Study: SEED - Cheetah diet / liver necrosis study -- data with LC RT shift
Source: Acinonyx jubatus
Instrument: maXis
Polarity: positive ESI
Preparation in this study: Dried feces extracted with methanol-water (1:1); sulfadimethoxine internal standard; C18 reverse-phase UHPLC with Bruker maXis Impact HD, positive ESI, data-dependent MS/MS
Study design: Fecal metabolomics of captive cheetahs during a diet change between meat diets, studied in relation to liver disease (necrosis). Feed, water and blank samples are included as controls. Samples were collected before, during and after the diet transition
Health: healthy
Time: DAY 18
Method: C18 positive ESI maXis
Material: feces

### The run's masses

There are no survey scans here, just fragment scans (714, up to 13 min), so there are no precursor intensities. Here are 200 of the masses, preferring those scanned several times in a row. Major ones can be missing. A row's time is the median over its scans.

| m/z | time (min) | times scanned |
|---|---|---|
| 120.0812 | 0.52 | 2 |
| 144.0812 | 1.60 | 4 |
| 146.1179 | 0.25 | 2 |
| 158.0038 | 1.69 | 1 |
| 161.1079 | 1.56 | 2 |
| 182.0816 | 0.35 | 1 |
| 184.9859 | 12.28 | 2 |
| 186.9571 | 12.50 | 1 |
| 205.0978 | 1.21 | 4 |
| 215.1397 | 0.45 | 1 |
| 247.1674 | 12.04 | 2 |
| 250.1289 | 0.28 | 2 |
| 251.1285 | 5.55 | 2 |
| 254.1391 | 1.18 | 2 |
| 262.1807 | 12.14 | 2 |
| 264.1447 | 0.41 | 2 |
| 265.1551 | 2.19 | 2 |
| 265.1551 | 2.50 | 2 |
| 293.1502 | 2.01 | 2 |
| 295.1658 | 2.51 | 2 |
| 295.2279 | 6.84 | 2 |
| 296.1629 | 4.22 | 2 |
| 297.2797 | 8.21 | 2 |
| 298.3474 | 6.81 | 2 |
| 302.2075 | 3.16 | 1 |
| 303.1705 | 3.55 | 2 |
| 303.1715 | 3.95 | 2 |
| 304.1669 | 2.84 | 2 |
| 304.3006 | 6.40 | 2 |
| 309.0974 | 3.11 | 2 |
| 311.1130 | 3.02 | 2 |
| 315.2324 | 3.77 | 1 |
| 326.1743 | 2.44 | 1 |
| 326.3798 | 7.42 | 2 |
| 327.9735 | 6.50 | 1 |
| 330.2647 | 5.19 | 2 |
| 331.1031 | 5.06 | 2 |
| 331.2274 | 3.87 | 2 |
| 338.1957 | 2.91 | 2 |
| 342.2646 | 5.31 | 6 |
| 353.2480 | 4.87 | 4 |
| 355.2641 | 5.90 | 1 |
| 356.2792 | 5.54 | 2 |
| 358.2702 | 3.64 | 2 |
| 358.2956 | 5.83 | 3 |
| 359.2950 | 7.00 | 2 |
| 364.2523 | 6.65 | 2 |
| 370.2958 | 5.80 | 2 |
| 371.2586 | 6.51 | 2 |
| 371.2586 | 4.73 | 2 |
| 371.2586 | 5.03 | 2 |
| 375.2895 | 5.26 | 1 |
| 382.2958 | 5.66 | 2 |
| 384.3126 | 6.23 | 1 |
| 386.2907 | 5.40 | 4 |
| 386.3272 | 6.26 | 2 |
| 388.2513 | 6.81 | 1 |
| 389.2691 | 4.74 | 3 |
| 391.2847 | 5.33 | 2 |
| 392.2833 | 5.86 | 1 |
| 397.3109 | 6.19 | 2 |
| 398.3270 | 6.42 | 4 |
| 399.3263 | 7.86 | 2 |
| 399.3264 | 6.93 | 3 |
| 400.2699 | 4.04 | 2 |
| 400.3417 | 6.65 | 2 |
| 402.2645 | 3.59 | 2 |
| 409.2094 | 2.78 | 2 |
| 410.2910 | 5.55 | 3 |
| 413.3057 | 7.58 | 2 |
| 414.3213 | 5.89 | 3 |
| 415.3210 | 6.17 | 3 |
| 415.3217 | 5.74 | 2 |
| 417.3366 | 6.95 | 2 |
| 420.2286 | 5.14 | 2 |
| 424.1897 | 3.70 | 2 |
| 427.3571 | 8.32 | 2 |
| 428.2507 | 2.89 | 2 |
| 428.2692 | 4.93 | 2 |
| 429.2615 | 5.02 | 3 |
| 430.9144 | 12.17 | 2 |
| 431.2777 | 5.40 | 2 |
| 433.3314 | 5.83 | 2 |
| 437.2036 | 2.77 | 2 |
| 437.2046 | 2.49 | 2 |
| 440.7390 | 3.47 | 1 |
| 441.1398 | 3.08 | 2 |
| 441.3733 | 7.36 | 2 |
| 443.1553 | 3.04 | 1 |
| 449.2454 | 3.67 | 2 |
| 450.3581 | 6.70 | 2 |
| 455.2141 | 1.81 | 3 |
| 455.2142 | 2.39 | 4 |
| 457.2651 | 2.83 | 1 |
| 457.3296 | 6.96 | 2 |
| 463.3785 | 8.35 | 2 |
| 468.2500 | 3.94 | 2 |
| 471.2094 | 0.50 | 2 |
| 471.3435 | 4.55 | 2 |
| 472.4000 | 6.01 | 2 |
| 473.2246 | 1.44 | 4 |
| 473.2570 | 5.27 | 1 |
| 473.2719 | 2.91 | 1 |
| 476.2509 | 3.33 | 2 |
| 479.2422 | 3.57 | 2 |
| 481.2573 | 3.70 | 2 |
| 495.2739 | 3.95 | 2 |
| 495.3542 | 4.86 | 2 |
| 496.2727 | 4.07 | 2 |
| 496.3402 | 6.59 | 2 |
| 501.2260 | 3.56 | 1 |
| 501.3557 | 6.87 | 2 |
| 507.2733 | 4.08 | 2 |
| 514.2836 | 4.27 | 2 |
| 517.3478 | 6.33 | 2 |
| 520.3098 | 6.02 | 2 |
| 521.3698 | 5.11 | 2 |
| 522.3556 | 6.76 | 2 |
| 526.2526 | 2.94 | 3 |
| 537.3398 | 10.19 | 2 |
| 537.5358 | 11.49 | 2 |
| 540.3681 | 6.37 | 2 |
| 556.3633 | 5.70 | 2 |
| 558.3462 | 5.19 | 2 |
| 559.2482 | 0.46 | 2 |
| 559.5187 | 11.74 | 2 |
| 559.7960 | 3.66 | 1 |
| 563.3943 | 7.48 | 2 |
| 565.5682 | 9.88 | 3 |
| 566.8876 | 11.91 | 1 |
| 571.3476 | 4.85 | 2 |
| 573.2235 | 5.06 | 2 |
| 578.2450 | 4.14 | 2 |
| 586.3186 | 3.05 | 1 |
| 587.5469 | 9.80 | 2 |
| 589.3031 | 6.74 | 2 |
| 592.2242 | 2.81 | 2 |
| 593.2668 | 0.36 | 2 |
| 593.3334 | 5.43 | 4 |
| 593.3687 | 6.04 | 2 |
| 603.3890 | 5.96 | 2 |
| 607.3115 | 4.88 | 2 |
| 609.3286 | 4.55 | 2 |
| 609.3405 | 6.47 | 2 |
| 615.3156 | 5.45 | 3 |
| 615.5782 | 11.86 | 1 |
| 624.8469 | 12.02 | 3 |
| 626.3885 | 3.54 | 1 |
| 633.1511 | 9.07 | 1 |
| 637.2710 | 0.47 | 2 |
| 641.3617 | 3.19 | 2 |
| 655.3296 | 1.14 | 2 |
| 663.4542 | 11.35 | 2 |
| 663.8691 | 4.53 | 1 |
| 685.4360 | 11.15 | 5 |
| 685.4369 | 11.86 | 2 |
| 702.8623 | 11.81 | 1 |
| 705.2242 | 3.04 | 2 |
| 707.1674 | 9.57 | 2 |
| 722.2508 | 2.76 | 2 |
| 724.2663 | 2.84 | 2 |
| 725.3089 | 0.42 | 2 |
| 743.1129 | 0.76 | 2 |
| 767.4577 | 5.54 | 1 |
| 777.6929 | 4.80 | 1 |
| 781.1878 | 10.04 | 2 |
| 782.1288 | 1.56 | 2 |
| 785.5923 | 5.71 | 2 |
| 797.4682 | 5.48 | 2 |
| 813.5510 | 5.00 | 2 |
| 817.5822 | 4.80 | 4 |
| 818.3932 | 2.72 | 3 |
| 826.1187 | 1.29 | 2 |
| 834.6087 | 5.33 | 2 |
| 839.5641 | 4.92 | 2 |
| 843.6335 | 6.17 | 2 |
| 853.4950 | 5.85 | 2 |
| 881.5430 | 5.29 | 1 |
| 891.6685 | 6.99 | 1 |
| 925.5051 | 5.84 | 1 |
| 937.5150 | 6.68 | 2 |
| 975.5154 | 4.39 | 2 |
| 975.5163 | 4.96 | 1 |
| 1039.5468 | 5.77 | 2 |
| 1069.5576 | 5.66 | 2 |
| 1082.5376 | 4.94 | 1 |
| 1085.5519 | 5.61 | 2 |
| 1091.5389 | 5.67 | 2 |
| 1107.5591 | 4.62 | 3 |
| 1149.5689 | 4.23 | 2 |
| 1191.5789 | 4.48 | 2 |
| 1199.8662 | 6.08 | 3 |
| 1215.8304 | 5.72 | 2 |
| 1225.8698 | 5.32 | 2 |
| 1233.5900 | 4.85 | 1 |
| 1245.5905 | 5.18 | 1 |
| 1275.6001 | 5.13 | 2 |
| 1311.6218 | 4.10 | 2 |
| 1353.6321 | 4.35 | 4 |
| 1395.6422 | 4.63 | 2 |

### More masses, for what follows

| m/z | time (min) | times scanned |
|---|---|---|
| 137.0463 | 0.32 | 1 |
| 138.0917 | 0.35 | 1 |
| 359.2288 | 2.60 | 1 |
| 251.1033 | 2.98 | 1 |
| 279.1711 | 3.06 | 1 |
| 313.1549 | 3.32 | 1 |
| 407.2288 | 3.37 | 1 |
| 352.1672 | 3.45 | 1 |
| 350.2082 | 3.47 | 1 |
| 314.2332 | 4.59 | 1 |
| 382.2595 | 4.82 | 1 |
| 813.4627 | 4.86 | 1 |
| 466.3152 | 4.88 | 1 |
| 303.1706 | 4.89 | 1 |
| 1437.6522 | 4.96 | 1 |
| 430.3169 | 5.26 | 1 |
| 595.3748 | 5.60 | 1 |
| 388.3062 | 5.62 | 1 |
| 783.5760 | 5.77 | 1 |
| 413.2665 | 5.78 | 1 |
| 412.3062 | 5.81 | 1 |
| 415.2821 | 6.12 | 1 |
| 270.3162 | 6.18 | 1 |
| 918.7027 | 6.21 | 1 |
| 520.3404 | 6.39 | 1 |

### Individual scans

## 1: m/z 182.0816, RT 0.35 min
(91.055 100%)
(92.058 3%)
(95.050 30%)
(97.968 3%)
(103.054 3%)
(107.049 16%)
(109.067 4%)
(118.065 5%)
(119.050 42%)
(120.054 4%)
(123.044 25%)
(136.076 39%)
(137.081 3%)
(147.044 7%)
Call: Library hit: Tyrosine; C9H11NO3; [M+H]+; NC(Cc1ccc(O)cc1)C(=O)O. No standard was run, so an isomer is possible.
Peak assignments: 91.055 C7H7+ benzyl/tropylium; 95.050 C6H7O+ (loss of C3H5NO2); 107.049 C7H7O+ hydroxybenzyl; 119.050 C8H7O+ (loss of CH5NO2); 123.044 C7H7O2+ (loss of C2H5NO); 136.076 C8H10NO+ tyrosine immonium; 147.044 C9H7O2+ (loss of H2O + NH3)

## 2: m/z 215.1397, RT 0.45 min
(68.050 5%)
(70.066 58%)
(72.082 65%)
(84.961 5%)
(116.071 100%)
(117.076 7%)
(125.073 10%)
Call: [M+H]+, C10H18N2O3, CC(C)C(N)C(=O)N1CCCC1C(=O)O, Valylproline [level 2].
Peak assignments: 70.066 C4H8N+ pyrrolinium (proline/pyrrolidine immonium); 72.082 C4H10N+ valine immonium; 116.071 C5H10NO2+ (loss of C5H9NO)

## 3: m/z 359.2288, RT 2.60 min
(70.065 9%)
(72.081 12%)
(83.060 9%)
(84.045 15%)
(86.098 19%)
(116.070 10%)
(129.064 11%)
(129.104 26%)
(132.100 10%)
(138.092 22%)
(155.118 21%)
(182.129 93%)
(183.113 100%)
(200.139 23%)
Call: Tentatively Gln-Val-Leu, CC(C)CC(NC(=O)C(NC(=O)C(N)CCC(N)=O)C(C)C)C(=O)O or a related isomer (C16H30N4O5, [M+H]+).
Ranked candidates for C16H30N4O5 [M+H]+: Gln-Val-Leu, CC(C)CC(NC(=O)C(NC(=O)C(N)CCC(N)=O)C(C)C)C(=O)O 0.37; Gln-Val-Ile, CCC(C)C(NC(=O)C(NC(=O)C(N)CCC(N)=O)C(C)C)C(=O)O 0.11; other 0.52
Peak assignments: 70.065 C4H8N+; 72.081 C4H10N+; 83.060 C4H7N2+; 84.045 C4H6NO+; 138.092 C8H12NO+; 155.118 C8H15N2O+; 182.129 C9H16N3O+; 183.113 C9H15N2O2+; 200.139 C9H18N3O2+

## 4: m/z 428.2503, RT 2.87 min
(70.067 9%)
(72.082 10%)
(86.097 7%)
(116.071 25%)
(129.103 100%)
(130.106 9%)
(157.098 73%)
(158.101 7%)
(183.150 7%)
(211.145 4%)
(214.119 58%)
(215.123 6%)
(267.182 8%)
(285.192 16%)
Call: Tentatively CC(C)C(NC(=O)CN)C(=O)NCC(=O)NC(C(=O)N1CCCC1C(=O)O)C(C)C or a related isomer (C19H33N5O6, [M+H]+).
Peak assignments: 86.097 C5H12N+; 116.071 C5H10NO2+; 129.103 C6H13N2O+; 157.098 C7H13N2O2+; 183.150 C10H19N2O+; 211.145 C11H19N2O2+; 214.119 C9H16N3O3+; 285.192 C13H25N4O3+

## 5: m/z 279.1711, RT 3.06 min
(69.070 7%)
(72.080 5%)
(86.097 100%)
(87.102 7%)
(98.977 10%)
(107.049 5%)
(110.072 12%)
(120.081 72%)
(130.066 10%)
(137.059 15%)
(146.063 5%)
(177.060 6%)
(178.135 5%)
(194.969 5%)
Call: Tentatively H-Ile-Phe, CCC(C)C(N)C(=O)NC(Cc1ccccc1)C(=O)O or a related isomer (C15H22N2O3, [M+H]+). Class: Carboxylic acids and derivatives.
Ranked candidates for C15H22N2O3 [M+H]+: H-Ile-Phe, CCC(C)C(N)C(=O)NC(Cc1ccccc1)C(=O)O 0.26; other 0.74
Peak assignments: 69.070 C5H9+; 72.080 C4H10N+; 86.097 C5H12N+; 107.049 C7H7O+; 120.081 C8H10N+; 130.066 C9H8N+

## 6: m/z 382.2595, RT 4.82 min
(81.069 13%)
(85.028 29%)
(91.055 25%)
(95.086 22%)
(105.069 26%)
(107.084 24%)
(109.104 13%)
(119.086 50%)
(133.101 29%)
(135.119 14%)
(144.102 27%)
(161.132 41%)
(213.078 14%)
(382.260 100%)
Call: Fragments are those of a acylcarnitine. Mass fits CAR 14:3;O, C21H35NO5, as [M+H]+.
Peak assignments: 85.028 C4H5O2+; 91.055 C7H7+; 95.086 C7H11+; 119.086 C9H11+; 133.101 C10H13+; 144.102 C7H14NO2+; 382.260 C21H36NO5+ (precursor)

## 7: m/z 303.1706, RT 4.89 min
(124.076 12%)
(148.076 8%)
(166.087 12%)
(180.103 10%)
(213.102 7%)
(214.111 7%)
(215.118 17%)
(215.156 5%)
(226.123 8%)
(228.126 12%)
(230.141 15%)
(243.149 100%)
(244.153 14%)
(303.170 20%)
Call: Tentatively CCC1=C(C)C(=O)NC1=Cc1[nH]c(C)c(CCC(=O)O)c1C or a related isomer (C17H22N2O3, [M+H]+). Class: Tetrapyrroles and derivatives.
Ranked candidates for C17H22N2O3 [M+H]+: CCC1=C(C)C(=O)NC1=Cc1[nH]c(C)c(CCC(=O)O)c1C 0.10; CCC1=C(CC)C(=Cc2[nH]cc(CCC(=O)O)c2C)NC1=O 0.04; CCC1=C(C)C(=O)NC1=Cc1cc(C)c(CCCC(=O)O)[nH]1 0.03; other 0.83
Peak assignments: 124.076 C7H10NO+; 148.076 C9H10NO+; 166.087 C9H12NO2+; 180.103 C10H14NO2+; 213.102 C13H13N2O+ (loss of C4H10O2); 215.118 C13H15N2O+ (loss of C4H8O2); 215.156 C14H19N2+ (loss of C3H4O3); 226.123 C15H16NO+ (loss of C2H7NO2); 228.126 C14H16N2O+•; 243.149 C15H19N2O+ (loss of C2H4O2); 303.170 C17H23N2O3+ (precursor)

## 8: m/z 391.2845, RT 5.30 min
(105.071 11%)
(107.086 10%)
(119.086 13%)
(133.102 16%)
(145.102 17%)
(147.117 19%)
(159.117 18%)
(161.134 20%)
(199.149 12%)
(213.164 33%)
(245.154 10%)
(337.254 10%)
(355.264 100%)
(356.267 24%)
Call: cholic acid, C24H40O5, [M+H-H2O]+, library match (level 2). SMILES CC(CCC(=O)O)C1CCC2C3C(O)CC4CC(O)CCC4(C)C3CC(O)C12C Alternative with the same formula: CC(CCC(=O)O)C1CCC2(O)C3C(O)CC4CC(O)CCC4(C)C3CCC12C.
Peak assignments: 105.071 C8H9+; 107.086 C8H11+; 119.086 C9H11+; 133.102 C10H13+; 145.102 C11H13+; 147.117 C11H15+; 159.117 C12H15+; 161.134 C12H17+; 199.149 C15H19+; 213.164 C16H21+; 245.154 C16H21O2+; 337.254 C24H33O+ (loss of 3 H2O); 355.264 C24H35O2+ (loss of 2 H2O)

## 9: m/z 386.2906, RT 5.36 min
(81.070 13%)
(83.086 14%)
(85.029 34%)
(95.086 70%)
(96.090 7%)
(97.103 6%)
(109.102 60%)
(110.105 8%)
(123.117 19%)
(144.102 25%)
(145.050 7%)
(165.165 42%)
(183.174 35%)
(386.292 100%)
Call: [M+H]+ of CAR 14:1;O, C21H39NO5 (rule-based lipid annotation). Only the carbons, unsaturation and extra oxygens of the chain are known.
Peak assignments: 81.070 C6H9+; 83.086 C6H11+; 85.029 C4H5O2+; 95.086 C7H11+; 109.102 C8H13+; 123.117 C9H15+; 144.102 C7H14NO2+; 145.050 C6H9O4+; 165.165 C12H21+; 183.174 C12H23O+; 386.292 C21H40NO5+ (precursor)

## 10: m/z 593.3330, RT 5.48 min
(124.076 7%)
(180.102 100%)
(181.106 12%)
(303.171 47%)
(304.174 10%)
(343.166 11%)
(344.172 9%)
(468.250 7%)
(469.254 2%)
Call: Tentatively Urobilinogen, CCC1=C(C)C(Cc2[nH]c(Cc3[nH]c(CC4NC(=O)C(C)=C4CC)c(C)c3CCC(=O)O)c(CCC(=O)O)c2C)NC1=O (C33H44N4O6, [M+H]+). Class: Tetrapyrroles and derivatives.
Ranked candidates for C33H44N4O6 [M+H]+: Urobilinogen, CCC1=C(C)C(Cc2[nH]c(Cc3[nH]c(CC4NC(=O)C(C)=C4CC)c(C)c3CCC(=O)O)c(CCC(=O)O)c2C)NC1=O 0.69; CCC1=C(C)C(Cc2[nH]c(Cc3[nH]c(CC4NC(=O)C(CC)=C4C)c(C)c3CCC(=O)O)c(CCC(=O)O)c2C)NC1=O 0.06; other 0.25
Peak assignments: 124.076 C7H10NO+; 180.102 C10H14NO2+; 303.171 C17H23N2O3+; 343.166 C19H23N2O4+; 468.250 C26H34N3O5+

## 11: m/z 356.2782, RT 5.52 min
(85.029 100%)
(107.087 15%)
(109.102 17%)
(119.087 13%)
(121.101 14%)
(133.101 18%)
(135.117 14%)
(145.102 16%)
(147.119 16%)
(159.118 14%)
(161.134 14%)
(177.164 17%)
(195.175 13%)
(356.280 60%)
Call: Level 3: CAR 13:1 | C20H37NO4 | [M+H]+.
Peak assignments: 85.029 C4H5O2+; 107.087 C8H11+; 109.102 C8H13+; 119.087 C9H11+; 121.101 C9H13+; 133.101 C10H13+; 135.117 C10H15+; 145.102 C11H13+; 159.118 C12H15+; 161.134 C12H17+; 177.164 C13H21+; 195.175 C13H23O+; 356.280 C20H38NO4+ (precursor)

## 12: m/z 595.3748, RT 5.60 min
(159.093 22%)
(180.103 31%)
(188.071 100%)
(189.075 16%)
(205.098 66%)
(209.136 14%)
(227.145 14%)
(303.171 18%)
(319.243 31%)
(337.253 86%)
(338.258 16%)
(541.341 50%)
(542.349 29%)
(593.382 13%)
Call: Trp-CA, C35H50N2O6, [M+H]+, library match (level 2). SMILES CC(CCC(=O)NC(Cc1c[nH]c2ccccc12)C(=O)O)C1CCC2C3C(O)CC4CC(O)CCC4(C)C3CC(O)C12C.
Peak assignments: 159.093 C10H11N2+ tryptophan immonium; 188.071 C11H10NO2+; 205.098 C11H13N2O2+; 319.243 C24H31+; 337.253 C24H33O+; 542.349 C32H48NO6+ (loss of C3H3N)

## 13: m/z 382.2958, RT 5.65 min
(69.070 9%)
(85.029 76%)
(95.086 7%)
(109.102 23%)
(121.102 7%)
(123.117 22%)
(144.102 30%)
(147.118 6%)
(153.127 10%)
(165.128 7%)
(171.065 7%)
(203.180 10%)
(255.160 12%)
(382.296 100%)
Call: CAR 15:2, C22H39NO4, [M+H]+; acylcarnitine by its class-specific fragments.
Peak assignments: 69.070 C5H9+; 85.029 C4H5O2+; 95.086 C7H11+; 109.102 C8H13+; 121.102 C9H13+; 123.117 C9H15+; 144.102 C7H14NO2+; 147.118 C11H15+; 165.128 C11H17O+; 171.065 C8H11O4+; 203.180 C15H23+; 255.160 C14H23O4+; 382.296 C22H40NO4+ (precursor)

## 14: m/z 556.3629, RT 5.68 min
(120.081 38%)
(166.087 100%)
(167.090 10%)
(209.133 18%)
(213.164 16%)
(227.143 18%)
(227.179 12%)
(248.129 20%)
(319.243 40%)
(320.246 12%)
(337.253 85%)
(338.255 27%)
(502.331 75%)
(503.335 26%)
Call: Putatively Phe-CA (C33H49NO6, [M+H]+): c1ccccc1CC(NC(=O)CCC(C)C1CCC2C3C(O)CC4CC(O)CCC4(C)C3CC(O)C12C)C(=O)O.
Peak assignments: 120.081 C8H10N+ phenylalanine immonium; 166.087 C9H12NO2+; 209.133 C16H17+; 213.164 C16H21+; 227.143 C16H19O+; 227.179 C17H23+; 248.129 C14H18NO3+; 319.243 C24H31+; 337.253 C24H33O+

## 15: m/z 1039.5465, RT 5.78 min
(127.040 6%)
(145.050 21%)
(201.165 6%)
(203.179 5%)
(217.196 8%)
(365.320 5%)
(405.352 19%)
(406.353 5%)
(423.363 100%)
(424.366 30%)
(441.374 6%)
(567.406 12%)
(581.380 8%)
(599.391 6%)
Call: Likely 3-Rha(1-2)Ara(1-2)GluA-22-DDMP Soyasaponenol B (NMR), CC1=C(O)C(=O)CC(OC2CC(C)(C)CC3C4=CCC5C6(C)CCC(OC7OC(C(=O)O)C(O)C(O)C7OC7OCC(O)C(O)C7OC7OC(C)C(O)C(O)C7O)C(C)(CO)C6CCC5(C)C4(C)CCC23C)O1 or a close isomer (C53H82O20, [M+H]+).
Peak assignments: 127.040 C6H7O3+; 145.050 C6H9O4+; 201.165 C15H21+; 217.196 C16H25+; 365.320 C27H41+; 405.352 C30H45+; 423.363 C30H47O+; 441.374 C30H49O2+

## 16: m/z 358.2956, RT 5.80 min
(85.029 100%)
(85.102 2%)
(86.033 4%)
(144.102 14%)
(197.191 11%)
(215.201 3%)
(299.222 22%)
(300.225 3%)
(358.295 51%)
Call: CAR 13:0, C20H39NO4, [M+H]+; acylcarnitine by its class-specific fragments. The spectrum gives chain length, not branching or attachment site.
Peak assignments: 85.029 C4H5O2+; 144.102 C7H14NO2+; 197.191 C13H25O+; 299.222 C17H31O4+ (loss of C3H9N); 358.295 C20H40NO4+ (precursor)

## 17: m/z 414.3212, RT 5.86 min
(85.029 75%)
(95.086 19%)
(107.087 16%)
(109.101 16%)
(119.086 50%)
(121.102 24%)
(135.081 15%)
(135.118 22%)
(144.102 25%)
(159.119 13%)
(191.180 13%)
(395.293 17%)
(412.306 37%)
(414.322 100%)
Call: CAR 16:1;O, C23H43NO5, [M+H]+; acylcarnitine by its class-specific fragments.
Peak assignments: 85.029 C4H5O2+; 95.086 C7H11+; 109.101 C8H13+; 119.086 C9H11+; 121.102 C9H13+; 135.081 C9H11O+; 135.118 C10H15+; 144.102 C7H14NO2+; 191.180 C14H23+; 414.322 C23H44NO5+ (precursor)

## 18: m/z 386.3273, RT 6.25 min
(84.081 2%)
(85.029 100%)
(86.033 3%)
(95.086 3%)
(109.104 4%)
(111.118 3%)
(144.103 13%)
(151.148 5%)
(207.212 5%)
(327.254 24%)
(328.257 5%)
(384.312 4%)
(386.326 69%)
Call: [M+H]+ of CAR 15:0, C22H43NO4 (rule-based lipid annotation). Branching and the place of the chain on the backbone are not determined.
Peak assignments: 85.029 C4H5O2+; 144.103 C7H14NO2+; 151.148 C11H19+; 207.212 C15H27+; 327.254 C19H35O4+ (loss of C3H9N); 386.326 C22H44NO4+ (precursor)

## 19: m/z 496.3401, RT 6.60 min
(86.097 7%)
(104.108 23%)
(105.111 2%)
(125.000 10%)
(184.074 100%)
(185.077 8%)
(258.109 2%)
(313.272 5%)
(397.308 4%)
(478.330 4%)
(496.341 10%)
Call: LPC 16:0, C24H50NO7P, [M+H]+; lysophosphatidylcholine by its class-specific fragments. Branching and the place of the chain on the backbone are not determined.
Peak assignments: 86.097 C5H12N+; 104.108 C5H14NO+; 125.000 C2H6O4P+; 184.074 C5H15NO4P+; 397.308 C20H46O5P+ (loss of C4H5NO2); 478.330 C24H49NO6P+ (loss of H2O); 496.341 C24H51NO7P+ (precursor)

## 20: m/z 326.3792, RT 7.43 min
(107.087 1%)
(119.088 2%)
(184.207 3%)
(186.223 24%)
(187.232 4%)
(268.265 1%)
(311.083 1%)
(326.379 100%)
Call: [M]+ of C22H48N: Didecyl-dimethylammonium, CCCCCCCCCC[N+](C)(C)CCCCCCCCCC, or an isomer much like it.
Peak assignments: 184.207 C12H26N+; 186.223 C12H28N+; 326.379 C22H48N+ (precursor)

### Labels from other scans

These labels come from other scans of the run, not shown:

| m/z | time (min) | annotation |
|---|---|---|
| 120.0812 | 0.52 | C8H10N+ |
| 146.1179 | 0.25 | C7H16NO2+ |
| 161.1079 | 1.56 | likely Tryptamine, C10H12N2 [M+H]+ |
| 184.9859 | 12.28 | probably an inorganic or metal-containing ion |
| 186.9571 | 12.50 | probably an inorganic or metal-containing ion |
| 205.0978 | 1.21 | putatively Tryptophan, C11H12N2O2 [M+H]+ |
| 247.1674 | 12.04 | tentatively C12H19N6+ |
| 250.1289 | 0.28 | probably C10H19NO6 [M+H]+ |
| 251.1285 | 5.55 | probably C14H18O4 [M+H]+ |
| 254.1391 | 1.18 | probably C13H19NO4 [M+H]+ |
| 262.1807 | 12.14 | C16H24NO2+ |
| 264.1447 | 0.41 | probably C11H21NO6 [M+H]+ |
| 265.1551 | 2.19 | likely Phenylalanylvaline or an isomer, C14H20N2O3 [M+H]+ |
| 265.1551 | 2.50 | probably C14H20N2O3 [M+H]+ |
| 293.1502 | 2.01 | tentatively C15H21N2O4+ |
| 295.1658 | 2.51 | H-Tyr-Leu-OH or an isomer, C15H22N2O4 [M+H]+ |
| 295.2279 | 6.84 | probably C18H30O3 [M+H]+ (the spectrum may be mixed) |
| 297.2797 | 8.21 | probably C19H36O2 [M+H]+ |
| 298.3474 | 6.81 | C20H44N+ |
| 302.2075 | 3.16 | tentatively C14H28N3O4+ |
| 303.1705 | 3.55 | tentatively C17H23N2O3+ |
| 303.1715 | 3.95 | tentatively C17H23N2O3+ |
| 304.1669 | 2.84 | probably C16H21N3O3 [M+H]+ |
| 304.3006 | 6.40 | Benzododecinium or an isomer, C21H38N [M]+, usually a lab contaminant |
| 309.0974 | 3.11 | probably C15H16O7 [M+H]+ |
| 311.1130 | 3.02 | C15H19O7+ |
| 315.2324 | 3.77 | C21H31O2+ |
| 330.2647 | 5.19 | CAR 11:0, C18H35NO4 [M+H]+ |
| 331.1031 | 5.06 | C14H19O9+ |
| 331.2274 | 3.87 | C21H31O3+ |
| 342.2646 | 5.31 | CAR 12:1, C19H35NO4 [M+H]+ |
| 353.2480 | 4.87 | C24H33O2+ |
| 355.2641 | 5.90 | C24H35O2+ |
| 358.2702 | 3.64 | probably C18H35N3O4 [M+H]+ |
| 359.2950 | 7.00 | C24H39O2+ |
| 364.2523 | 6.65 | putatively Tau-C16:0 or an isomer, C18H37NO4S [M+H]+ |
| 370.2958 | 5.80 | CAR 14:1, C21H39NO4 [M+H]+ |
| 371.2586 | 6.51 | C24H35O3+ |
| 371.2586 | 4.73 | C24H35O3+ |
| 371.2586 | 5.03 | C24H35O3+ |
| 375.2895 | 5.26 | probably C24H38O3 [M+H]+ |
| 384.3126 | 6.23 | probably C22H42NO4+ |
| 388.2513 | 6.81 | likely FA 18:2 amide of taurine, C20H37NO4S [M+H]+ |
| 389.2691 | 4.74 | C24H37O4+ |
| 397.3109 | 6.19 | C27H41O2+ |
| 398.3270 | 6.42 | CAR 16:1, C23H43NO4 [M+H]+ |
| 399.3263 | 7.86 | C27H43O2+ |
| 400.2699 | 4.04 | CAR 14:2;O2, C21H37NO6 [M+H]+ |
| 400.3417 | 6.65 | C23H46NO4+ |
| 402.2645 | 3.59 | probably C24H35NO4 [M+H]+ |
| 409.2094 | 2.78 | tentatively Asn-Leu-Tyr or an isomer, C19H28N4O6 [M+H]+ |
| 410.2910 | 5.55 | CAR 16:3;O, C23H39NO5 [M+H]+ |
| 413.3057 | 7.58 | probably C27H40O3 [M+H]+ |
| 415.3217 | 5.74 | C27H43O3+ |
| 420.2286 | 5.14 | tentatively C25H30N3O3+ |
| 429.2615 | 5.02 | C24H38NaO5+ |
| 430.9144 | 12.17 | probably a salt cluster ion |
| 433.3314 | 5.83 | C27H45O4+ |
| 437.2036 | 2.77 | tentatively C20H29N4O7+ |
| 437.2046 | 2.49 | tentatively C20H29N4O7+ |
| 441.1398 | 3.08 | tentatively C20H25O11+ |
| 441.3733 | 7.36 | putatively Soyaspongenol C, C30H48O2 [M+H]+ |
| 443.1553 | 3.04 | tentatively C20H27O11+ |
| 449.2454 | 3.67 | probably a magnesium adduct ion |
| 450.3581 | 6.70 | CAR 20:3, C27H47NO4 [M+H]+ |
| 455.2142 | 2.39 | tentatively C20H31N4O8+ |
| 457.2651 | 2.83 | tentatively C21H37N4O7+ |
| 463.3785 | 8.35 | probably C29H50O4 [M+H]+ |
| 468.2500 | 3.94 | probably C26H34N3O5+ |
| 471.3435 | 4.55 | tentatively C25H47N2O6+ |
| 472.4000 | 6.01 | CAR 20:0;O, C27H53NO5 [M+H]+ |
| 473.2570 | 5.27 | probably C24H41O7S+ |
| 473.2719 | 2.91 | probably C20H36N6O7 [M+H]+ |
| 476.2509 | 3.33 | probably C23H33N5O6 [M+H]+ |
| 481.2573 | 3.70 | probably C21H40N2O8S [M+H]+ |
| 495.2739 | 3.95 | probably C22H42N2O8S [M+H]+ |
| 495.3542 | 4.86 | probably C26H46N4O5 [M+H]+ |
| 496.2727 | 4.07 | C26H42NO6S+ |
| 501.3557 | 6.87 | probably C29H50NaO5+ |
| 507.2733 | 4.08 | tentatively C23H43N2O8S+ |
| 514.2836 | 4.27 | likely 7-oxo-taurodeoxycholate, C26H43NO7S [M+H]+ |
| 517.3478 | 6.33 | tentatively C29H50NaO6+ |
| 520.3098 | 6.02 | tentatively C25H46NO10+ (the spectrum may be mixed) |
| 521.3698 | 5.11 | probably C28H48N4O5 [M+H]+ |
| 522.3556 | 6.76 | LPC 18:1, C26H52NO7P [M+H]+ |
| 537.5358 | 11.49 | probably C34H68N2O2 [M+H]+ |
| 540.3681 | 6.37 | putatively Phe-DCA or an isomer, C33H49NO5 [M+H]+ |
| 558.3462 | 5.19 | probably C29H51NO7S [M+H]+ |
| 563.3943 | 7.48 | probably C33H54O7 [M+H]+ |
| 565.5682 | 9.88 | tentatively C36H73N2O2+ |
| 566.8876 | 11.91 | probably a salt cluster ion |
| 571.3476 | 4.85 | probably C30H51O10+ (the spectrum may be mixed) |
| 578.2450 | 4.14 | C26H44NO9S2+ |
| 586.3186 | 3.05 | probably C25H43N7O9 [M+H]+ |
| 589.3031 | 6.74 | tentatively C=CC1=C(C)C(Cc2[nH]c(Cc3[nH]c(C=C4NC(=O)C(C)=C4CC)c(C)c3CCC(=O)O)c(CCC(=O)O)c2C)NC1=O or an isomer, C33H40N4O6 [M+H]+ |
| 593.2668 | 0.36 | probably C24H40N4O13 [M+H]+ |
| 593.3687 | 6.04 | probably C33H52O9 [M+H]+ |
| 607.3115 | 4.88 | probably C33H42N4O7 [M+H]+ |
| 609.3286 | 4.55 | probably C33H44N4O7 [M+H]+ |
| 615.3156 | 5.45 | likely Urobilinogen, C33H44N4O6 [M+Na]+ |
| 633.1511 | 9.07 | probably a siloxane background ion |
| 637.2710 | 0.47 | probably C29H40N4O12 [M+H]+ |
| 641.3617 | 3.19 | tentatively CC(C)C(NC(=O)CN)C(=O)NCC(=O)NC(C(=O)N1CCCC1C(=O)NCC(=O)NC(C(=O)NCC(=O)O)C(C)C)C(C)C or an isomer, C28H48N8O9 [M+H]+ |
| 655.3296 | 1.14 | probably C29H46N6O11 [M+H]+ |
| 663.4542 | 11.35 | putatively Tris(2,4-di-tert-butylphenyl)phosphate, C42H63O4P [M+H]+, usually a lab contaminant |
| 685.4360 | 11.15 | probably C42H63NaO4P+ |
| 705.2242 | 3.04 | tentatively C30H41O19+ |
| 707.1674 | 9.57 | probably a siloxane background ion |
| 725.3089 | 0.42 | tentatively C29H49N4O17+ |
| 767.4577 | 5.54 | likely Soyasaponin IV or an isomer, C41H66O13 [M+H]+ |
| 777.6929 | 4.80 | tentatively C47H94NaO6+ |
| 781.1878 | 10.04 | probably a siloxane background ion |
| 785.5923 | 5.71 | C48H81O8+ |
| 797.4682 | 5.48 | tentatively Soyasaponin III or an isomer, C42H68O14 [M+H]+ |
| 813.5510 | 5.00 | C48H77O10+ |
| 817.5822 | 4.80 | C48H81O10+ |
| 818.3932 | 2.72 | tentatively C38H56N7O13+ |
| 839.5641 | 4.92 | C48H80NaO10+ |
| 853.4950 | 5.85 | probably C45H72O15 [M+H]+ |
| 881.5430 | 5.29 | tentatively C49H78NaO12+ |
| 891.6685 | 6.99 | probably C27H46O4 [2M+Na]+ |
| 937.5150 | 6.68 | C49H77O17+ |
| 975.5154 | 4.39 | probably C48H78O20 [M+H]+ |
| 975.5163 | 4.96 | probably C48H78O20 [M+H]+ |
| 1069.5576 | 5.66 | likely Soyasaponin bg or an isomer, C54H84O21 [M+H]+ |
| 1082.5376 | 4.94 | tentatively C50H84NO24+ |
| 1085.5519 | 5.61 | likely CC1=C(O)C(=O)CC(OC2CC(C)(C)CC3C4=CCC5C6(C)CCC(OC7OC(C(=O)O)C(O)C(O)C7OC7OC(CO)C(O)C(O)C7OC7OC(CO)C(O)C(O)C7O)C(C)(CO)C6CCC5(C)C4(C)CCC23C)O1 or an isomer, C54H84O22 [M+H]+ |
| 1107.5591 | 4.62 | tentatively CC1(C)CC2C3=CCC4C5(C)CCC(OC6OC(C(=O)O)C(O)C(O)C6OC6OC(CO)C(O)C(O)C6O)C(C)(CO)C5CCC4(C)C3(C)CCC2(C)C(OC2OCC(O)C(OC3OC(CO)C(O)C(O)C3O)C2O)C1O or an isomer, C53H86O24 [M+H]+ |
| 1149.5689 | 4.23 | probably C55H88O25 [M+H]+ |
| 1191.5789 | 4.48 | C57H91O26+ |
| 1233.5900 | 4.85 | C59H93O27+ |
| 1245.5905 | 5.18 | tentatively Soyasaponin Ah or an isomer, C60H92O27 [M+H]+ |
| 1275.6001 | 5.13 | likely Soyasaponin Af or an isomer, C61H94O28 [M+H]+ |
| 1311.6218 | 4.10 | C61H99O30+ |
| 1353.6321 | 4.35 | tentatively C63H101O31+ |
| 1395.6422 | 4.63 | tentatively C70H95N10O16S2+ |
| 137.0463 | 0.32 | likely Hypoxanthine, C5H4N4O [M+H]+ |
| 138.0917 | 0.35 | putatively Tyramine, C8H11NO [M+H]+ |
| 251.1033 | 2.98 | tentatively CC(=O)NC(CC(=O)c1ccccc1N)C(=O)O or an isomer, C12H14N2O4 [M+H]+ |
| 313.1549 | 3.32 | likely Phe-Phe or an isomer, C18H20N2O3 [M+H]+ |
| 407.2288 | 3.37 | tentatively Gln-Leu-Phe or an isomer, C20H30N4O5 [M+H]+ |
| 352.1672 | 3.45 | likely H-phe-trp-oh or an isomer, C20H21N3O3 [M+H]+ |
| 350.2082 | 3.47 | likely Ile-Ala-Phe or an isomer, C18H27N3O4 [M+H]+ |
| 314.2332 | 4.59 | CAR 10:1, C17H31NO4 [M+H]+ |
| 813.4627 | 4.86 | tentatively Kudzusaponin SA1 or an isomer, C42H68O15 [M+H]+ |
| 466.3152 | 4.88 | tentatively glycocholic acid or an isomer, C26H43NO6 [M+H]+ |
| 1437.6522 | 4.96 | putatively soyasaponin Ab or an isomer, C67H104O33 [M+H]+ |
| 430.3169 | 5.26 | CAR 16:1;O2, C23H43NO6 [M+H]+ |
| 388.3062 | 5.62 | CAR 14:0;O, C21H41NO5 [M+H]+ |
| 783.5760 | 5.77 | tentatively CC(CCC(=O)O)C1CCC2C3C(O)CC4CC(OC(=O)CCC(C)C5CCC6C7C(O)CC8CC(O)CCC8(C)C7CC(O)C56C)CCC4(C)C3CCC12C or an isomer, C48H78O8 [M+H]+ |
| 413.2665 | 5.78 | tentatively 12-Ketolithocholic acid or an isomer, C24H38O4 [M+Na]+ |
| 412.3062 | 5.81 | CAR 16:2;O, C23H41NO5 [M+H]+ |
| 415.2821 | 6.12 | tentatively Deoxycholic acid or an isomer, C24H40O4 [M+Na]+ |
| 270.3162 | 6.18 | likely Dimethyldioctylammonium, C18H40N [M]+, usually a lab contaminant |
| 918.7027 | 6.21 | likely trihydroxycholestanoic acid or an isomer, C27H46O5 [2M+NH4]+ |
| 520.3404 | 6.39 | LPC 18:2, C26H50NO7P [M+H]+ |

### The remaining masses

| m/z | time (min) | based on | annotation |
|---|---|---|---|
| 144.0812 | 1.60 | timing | probably [M+H-NH3]+ of the molecule that gives 161.1079 (likely Tryptamine) |
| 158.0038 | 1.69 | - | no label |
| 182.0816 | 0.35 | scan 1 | putatively Tyrosine, C9H11NO3 [M+H]+ |
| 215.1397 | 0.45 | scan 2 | putatively Valylproline, C10H18N2O3 [M+H]+ |
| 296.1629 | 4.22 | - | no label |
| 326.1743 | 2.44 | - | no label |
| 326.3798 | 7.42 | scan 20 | Didecyl-dimethylammonium or an isomer, C22H48N [M]+, usually a lab contaminant |
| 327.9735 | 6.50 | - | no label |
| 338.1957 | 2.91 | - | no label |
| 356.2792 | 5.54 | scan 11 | CAR 13:1, C20H37NO4 [M+H]+ |
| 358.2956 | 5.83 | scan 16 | CAR 13:0, C20H39NO4 [M+H]+ |
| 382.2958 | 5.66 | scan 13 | CAR 15:2, C22H39NO4 [M+H]+ |
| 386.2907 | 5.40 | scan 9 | CAR 14:1;O, C21H39NO5 [M+H]+ |
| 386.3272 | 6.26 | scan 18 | CAR 15:0, C22H43NO4 [M+H]+ |
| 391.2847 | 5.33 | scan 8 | putatively cholic acid or an isomer, C24H40O5 [M+H-H2O]+ |
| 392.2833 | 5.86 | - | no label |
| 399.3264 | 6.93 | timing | probably [M+H-2H2O]+ of the molecule that gives 891.6685 (C27H46O4) |
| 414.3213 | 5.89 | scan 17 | CAR 16:1;O, C23H43NO5 [M+H]+ |
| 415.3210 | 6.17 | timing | probably [M+H-2H2O]+ of the molecule that gives 918.7027 (likely trihydroxycholestanoic acid or an isomer) |
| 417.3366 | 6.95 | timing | probably [M+H-H2O]+ of the molecule that gives 891.6685 (C27H46O4) |
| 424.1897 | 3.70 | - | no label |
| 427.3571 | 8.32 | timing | probably [M+H-2H2O]+ of the molecule that gives 463.3785 (C29H50O4) |
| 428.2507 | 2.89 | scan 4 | tentatively CC(C)C(NC(=O)CN)C(=O)NCC(=O)NC(C(=O)N1CCCC1C(=O)O)C(C)C or an isomer, C19H33N5O6 [M+H]+ |
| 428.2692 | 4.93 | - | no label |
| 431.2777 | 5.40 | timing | probably [M+Na]+ of the molecule that gives 391.2847 (putatively cholic acid or an isomer) |
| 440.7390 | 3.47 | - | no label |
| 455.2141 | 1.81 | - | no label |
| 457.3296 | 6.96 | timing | probably [M+Na]+ of the molecule that gives 891.6685 (C27H46O4) |
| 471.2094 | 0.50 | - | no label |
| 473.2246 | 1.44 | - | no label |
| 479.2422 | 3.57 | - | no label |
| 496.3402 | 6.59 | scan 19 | LPC 16:0, C24H50NO7P [M+H]+ |
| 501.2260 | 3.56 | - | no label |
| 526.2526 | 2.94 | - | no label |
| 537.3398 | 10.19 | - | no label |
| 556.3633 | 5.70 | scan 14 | putatively Phe-CA, C33H49NO6 [M+H]+ |
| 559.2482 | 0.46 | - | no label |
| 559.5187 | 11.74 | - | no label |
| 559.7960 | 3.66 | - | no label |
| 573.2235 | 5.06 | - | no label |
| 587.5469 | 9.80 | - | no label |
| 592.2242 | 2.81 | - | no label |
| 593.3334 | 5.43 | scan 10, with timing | probably [M+H]+ of the molecule that gives 615.3156 (likely Urobilinogen) |
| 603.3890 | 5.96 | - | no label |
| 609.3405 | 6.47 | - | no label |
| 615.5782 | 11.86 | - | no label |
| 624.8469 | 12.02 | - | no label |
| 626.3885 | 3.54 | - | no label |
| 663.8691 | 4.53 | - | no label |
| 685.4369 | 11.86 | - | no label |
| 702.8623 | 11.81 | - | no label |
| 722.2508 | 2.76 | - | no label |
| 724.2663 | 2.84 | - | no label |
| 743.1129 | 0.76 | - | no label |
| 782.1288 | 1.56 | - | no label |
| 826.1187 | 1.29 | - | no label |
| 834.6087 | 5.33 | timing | probably [2M+NH4]+ of the molecule that gives 391.2847 (putatively cholic acid or an isomer) |
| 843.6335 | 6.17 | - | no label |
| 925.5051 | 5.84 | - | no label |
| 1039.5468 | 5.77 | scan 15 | likely 3-Rha(1-2)Ara(1-2)GluA-22-DDMP Soyasaponenol B (NMR) or an isomer, C53H82O20 [M+H]+ |
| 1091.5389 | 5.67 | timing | probably [M+Na]+ of the molecule that gives 1069.5576 (likely Soyasaponin bg or an isomer) |
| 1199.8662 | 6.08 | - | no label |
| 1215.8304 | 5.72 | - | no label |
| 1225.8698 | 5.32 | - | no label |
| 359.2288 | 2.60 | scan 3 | tentatively Gln-Val-Leu or an isomer, C16H30N4O5 [M+H]+ |
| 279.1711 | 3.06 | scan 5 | tentatively H-Ile-Phe or an isomer, C15H22N2O3 [M+H]+ |
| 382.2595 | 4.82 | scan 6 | CAR 14:3;O, C21H35NO5 [M+H]+ |
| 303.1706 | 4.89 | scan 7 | tentatively CCC1=C(C)C(=O)NC1=Cc1[nH]c(C)c(CCC(=O)O)c1C or an isomer, C17H22N2O3 [M+H]+ |
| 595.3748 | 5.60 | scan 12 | putatively Trp-CA, C35H50N2O6 [M+H]+ |

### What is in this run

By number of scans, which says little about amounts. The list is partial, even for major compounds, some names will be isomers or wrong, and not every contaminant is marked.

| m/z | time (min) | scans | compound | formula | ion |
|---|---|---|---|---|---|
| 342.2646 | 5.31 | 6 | CAR 12:1 | C19H35NO4 | [M+H]+ |
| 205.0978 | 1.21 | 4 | putatively Tryptophan | C11H12N2O2 | [M+H]+ |
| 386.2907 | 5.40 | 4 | CAR 14:1;O | C21H39NO5 | [M+H]+ |
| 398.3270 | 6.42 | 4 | CAR 16:1 | C23H43NO4 | [M+H]+ |
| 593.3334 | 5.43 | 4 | likely Urobilinogen | C33H44N4O6 | probably [M+H]+ |
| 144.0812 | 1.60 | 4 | likely Tryptamine | C10H12N2 | probably [M+H-NH3]+ |
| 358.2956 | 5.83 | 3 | CAR 13:0 | C20H39NO4 | [M+H]+ |
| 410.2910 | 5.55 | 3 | CAR 16:3;O | C23H39NO5 | [M+H]+ |
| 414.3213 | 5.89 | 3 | CAR 16:1;O | C23H43NO5 | [M+H]+ |
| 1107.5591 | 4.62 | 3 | tentatively CC1(C)CC2C3=CCC4C5(C)CCC(OC6OC(C(=O)O)C(O)C(O)C6OC6OC(CO)C(O)C(O)C6O)C(C)(CO)C5CCC4(C)C3(C)CCC2(C)C(OC2OCC(O)C(OC3OC(CO)C(O)C(O)C3O)C2O)C1O or an isomer | C53H86O24 | [M+H]+ |
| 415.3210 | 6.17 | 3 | likely trihydroxycholestanoic acid or an isomer | C27H46O5 | probably [M+H-2H2O]+ |
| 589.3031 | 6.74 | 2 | tentatively C=CC1=C(C)C(Cc2[nH]c(Cc3[nH]c(C=C4NC(=O)C(C)=C4CC)c(C)c3CCC(=O)O)c(CCC(=O)O)c2C)NC1=O or an isomer | C33H40N4O6 | [M+H]+ |
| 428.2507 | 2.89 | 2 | tentatively CC(C)C(NC(=O)CN)C(=O)NCC(=O)NC(C(=O)N1CCCC1C(=O)O)C(C)C or an isomer | C19H33N5O6 | [M+H]+ |
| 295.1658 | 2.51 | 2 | H-Tyr-Leu-OH or an isomer | C15H22N2O4 | [M+H]+ |
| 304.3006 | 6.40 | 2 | Benzododecinium or an isomer, usually a lab contaminant | C21H38N | [M]+ |
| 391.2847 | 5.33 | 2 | putatively cholic acid or an isomer | C24H40O5 | [M+H-H2O]+ |
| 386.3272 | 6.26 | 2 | CAR 15:0 | C22H43NO4 | [M+H]+ |
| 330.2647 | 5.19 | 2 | CAR 11:0 | C18H35NO4 | [M+H]+ |
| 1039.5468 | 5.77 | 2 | likely 3-Rha(1-2)Ara(1-2)GluA-22-DDMP Soyasaponenol B (NMR) or an isomer | C53H82O20 | [M+H]+ |
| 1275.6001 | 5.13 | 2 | likely Soyasaponin Af or an isomer | C61H94O28 | [M+H]+ |
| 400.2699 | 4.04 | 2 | CAR 14:2;O2 | C21H37NO6 | [M+H]+ |
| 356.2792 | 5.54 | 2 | CAR 13:1 | C20H37NO4 | [M+H]+ |
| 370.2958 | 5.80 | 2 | CAR 14:1 | C21H39NO4 | [M+H]+ |
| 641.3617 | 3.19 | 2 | tentatively CC(C)C(NC(=O)CN)C(=O)NCC(=O)NC(C(=O)N1CCCC1C(=O)NCC(=O)NC(C(=O)NCC(=O)O)C(C)C)C(C)C or an isomer | C28H48N8O9 | [M+H]+ |
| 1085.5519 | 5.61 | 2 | likely CC1=C(O)C(=O)CC(OC2CC(C)(C)CC3C4=CCC5C6(C)CCC(OC7OC(C(=O)O)C(O)C(O)C7OC7OC(CO)C(O)C(O)C7OC7OC(CO)C(O)C(O)C7O)C(C)(CO)C6CCC5(C)C4(C)CCC23C)O1 or an isomer | C54H84O22 | [M+H]+ |
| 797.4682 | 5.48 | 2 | tentatively Soyasaponin III or an isomer | C42H68O14 | [M+H]+ |
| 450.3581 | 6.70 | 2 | CAR 20:3 | C27H47NO4 | [M+H]+ |
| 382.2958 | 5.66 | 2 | CAR 15:2 | C22H39NO4 | [M+H]+ |
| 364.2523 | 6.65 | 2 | putatively Tau-C16:0 or an isomer | C18H37NO4S | [M+H]+ |
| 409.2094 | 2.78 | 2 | tentatively Asn-Leu-Tyr or an isomer | C19H28N4O6 | [M+H]+ |
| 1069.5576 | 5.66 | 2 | likely Soyasaponin bg or an isomer | C54H84O21 | [M+H]+ |
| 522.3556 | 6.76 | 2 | LPC 18:1 | C26H52NO7P | [M+H]+ |
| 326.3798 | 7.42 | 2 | Didecyl-dimethylammonium or an isomer, usually a lab contaminant | C22H48N | [M]+ |
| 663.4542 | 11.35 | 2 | putatively Tris(2,4-di-tert-butylphenyl)phosphate, usually a lab contaminant | C42H63O4P | [M+H]+ |
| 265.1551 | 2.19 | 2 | likely Phenylalanylvaline or an isomer | C14H20N2O3 | [M+H]+ |
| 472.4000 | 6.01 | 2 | CAR 20:0;O | C27H53NO5 | [M+H]+ |
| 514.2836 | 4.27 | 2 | likely 7-oxo-taurodeoxycholate | C26H43NO7S | [M+H]+ |
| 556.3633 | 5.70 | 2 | putatively Phe-CA | C33H49NO6 | [M+H]+ |
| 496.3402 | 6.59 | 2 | LPC 16:0 | C24H50NO7P | [M+H]+ |
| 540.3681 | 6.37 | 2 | putatively Phe-DCA or an isomer | C33H49NO5 | [M+H]+ |
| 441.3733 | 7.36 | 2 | putatively Soyaspongenol C | C30H48O2 | [M+H]+ |
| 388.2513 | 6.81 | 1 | likely FA 18:2 amide of taurine | C20H37NO4S | [M+H]+ |
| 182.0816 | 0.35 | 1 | putatively Tyrosine | C9H11NO3 | [M+H]+ |
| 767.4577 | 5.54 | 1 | likely Soyasaponin IV or an isomer | C41H66O13 | [M+H]+ |
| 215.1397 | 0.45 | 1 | putatively Valylproline | C10H18N2O3 | [M+H]+ |
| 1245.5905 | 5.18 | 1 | tentatively Soyasaponin Ah or an isomer | C60H92O27 | [M+H]+ |
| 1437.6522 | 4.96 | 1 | putatively soyasaponin Ab or an isomer | C67H104O33 | [M+H]+ |
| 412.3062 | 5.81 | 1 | CAR 16:2;O | C23H41NO5 | [M+H]+ |
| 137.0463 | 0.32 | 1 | likely Hypoxanthine | C5H4N4O | [M+H]+ |
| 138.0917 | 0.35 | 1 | putatively Tyramine | C8H11NO | [M+H]+ |
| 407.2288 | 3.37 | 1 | tentatively Gln-Leu-Phe or an isomer | C20H30N4O5 | [M+H]+ |
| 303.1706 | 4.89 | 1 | tentatively CCC1=C(C)C(=O)NC1=Cc1[nH]c(C)c(CCC(=O)O)c1C or an isomer | C17H22N2O3 | [M+H]+ |
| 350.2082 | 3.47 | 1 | likely Ile-Ala-Phe or an isomer | C18H27N3O4 | [M+H]+ |
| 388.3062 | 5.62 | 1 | CAR 14:0;O | C21H41NO5 | [M+H]+ |
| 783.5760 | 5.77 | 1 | tentatively CC(CCC(=O)O)C1CCC2C3C(O)CC4CC(OC(=O)CCC(C)C5CCC6C7C(O)CC8CC(O)CCC8(C)C7CC(O)C56C)CCC4(C)C3CCC12C or an isomer | C48H78O8 | [M+H]+ |
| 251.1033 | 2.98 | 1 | tentatively CC(=O)NC(CC(=O)c1ccccc1N)C(=O)O or an isomer | C12H14N2O4 | [M+H]+ |
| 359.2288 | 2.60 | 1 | tentatively Gln-Val-Leu or an isomer | C16H30N4O5 | [M+H]+ |
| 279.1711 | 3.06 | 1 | tentatively H-Ile-Phe or an isomer | C15H22N2O3 | [M+H]+ |
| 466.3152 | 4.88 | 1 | tentatively glycocholic acid or an isomer | C26H43NO6 | [M+H]+ |
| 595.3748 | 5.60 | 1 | putatively Trp-CA | C35H50N2O6 | [M+H]+ |
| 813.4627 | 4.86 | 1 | tentatively Kudzusaponin SA1 or an isomer | C42H68O15 | [M+H]+ |
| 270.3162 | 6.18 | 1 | likely Dimethyldioctylammonium, usually a lab contaminant | C18H40N | [M]+ |
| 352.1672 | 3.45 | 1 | likely H-phe-trp-oh or an isomer | C20H21N3O3 | [M+H]+ |
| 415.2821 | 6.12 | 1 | tentatively Deoxycholic acid or an isomer | C24H40O4 | [M+Na]+ |
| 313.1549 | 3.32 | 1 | likely Phe-Phe or an isomer | C18H20N2O3 | [M+H]+ |
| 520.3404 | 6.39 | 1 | LPC 18:2 | C26H50NO7P | [M+H]+ |
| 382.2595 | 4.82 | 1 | CAR 14:3;O | C21H35NO5 | [M+H]+ |
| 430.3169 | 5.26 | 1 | CAR 16:1;O2 | C23H43NO6 | [M+H]+ |
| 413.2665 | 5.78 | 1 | tentatively 12-Ketolithocholic acid or an isomer | C24H38O4 | [M+Na]+ |
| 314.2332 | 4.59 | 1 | CAR 10:1 | C17H31NO4 | [M+H]+ |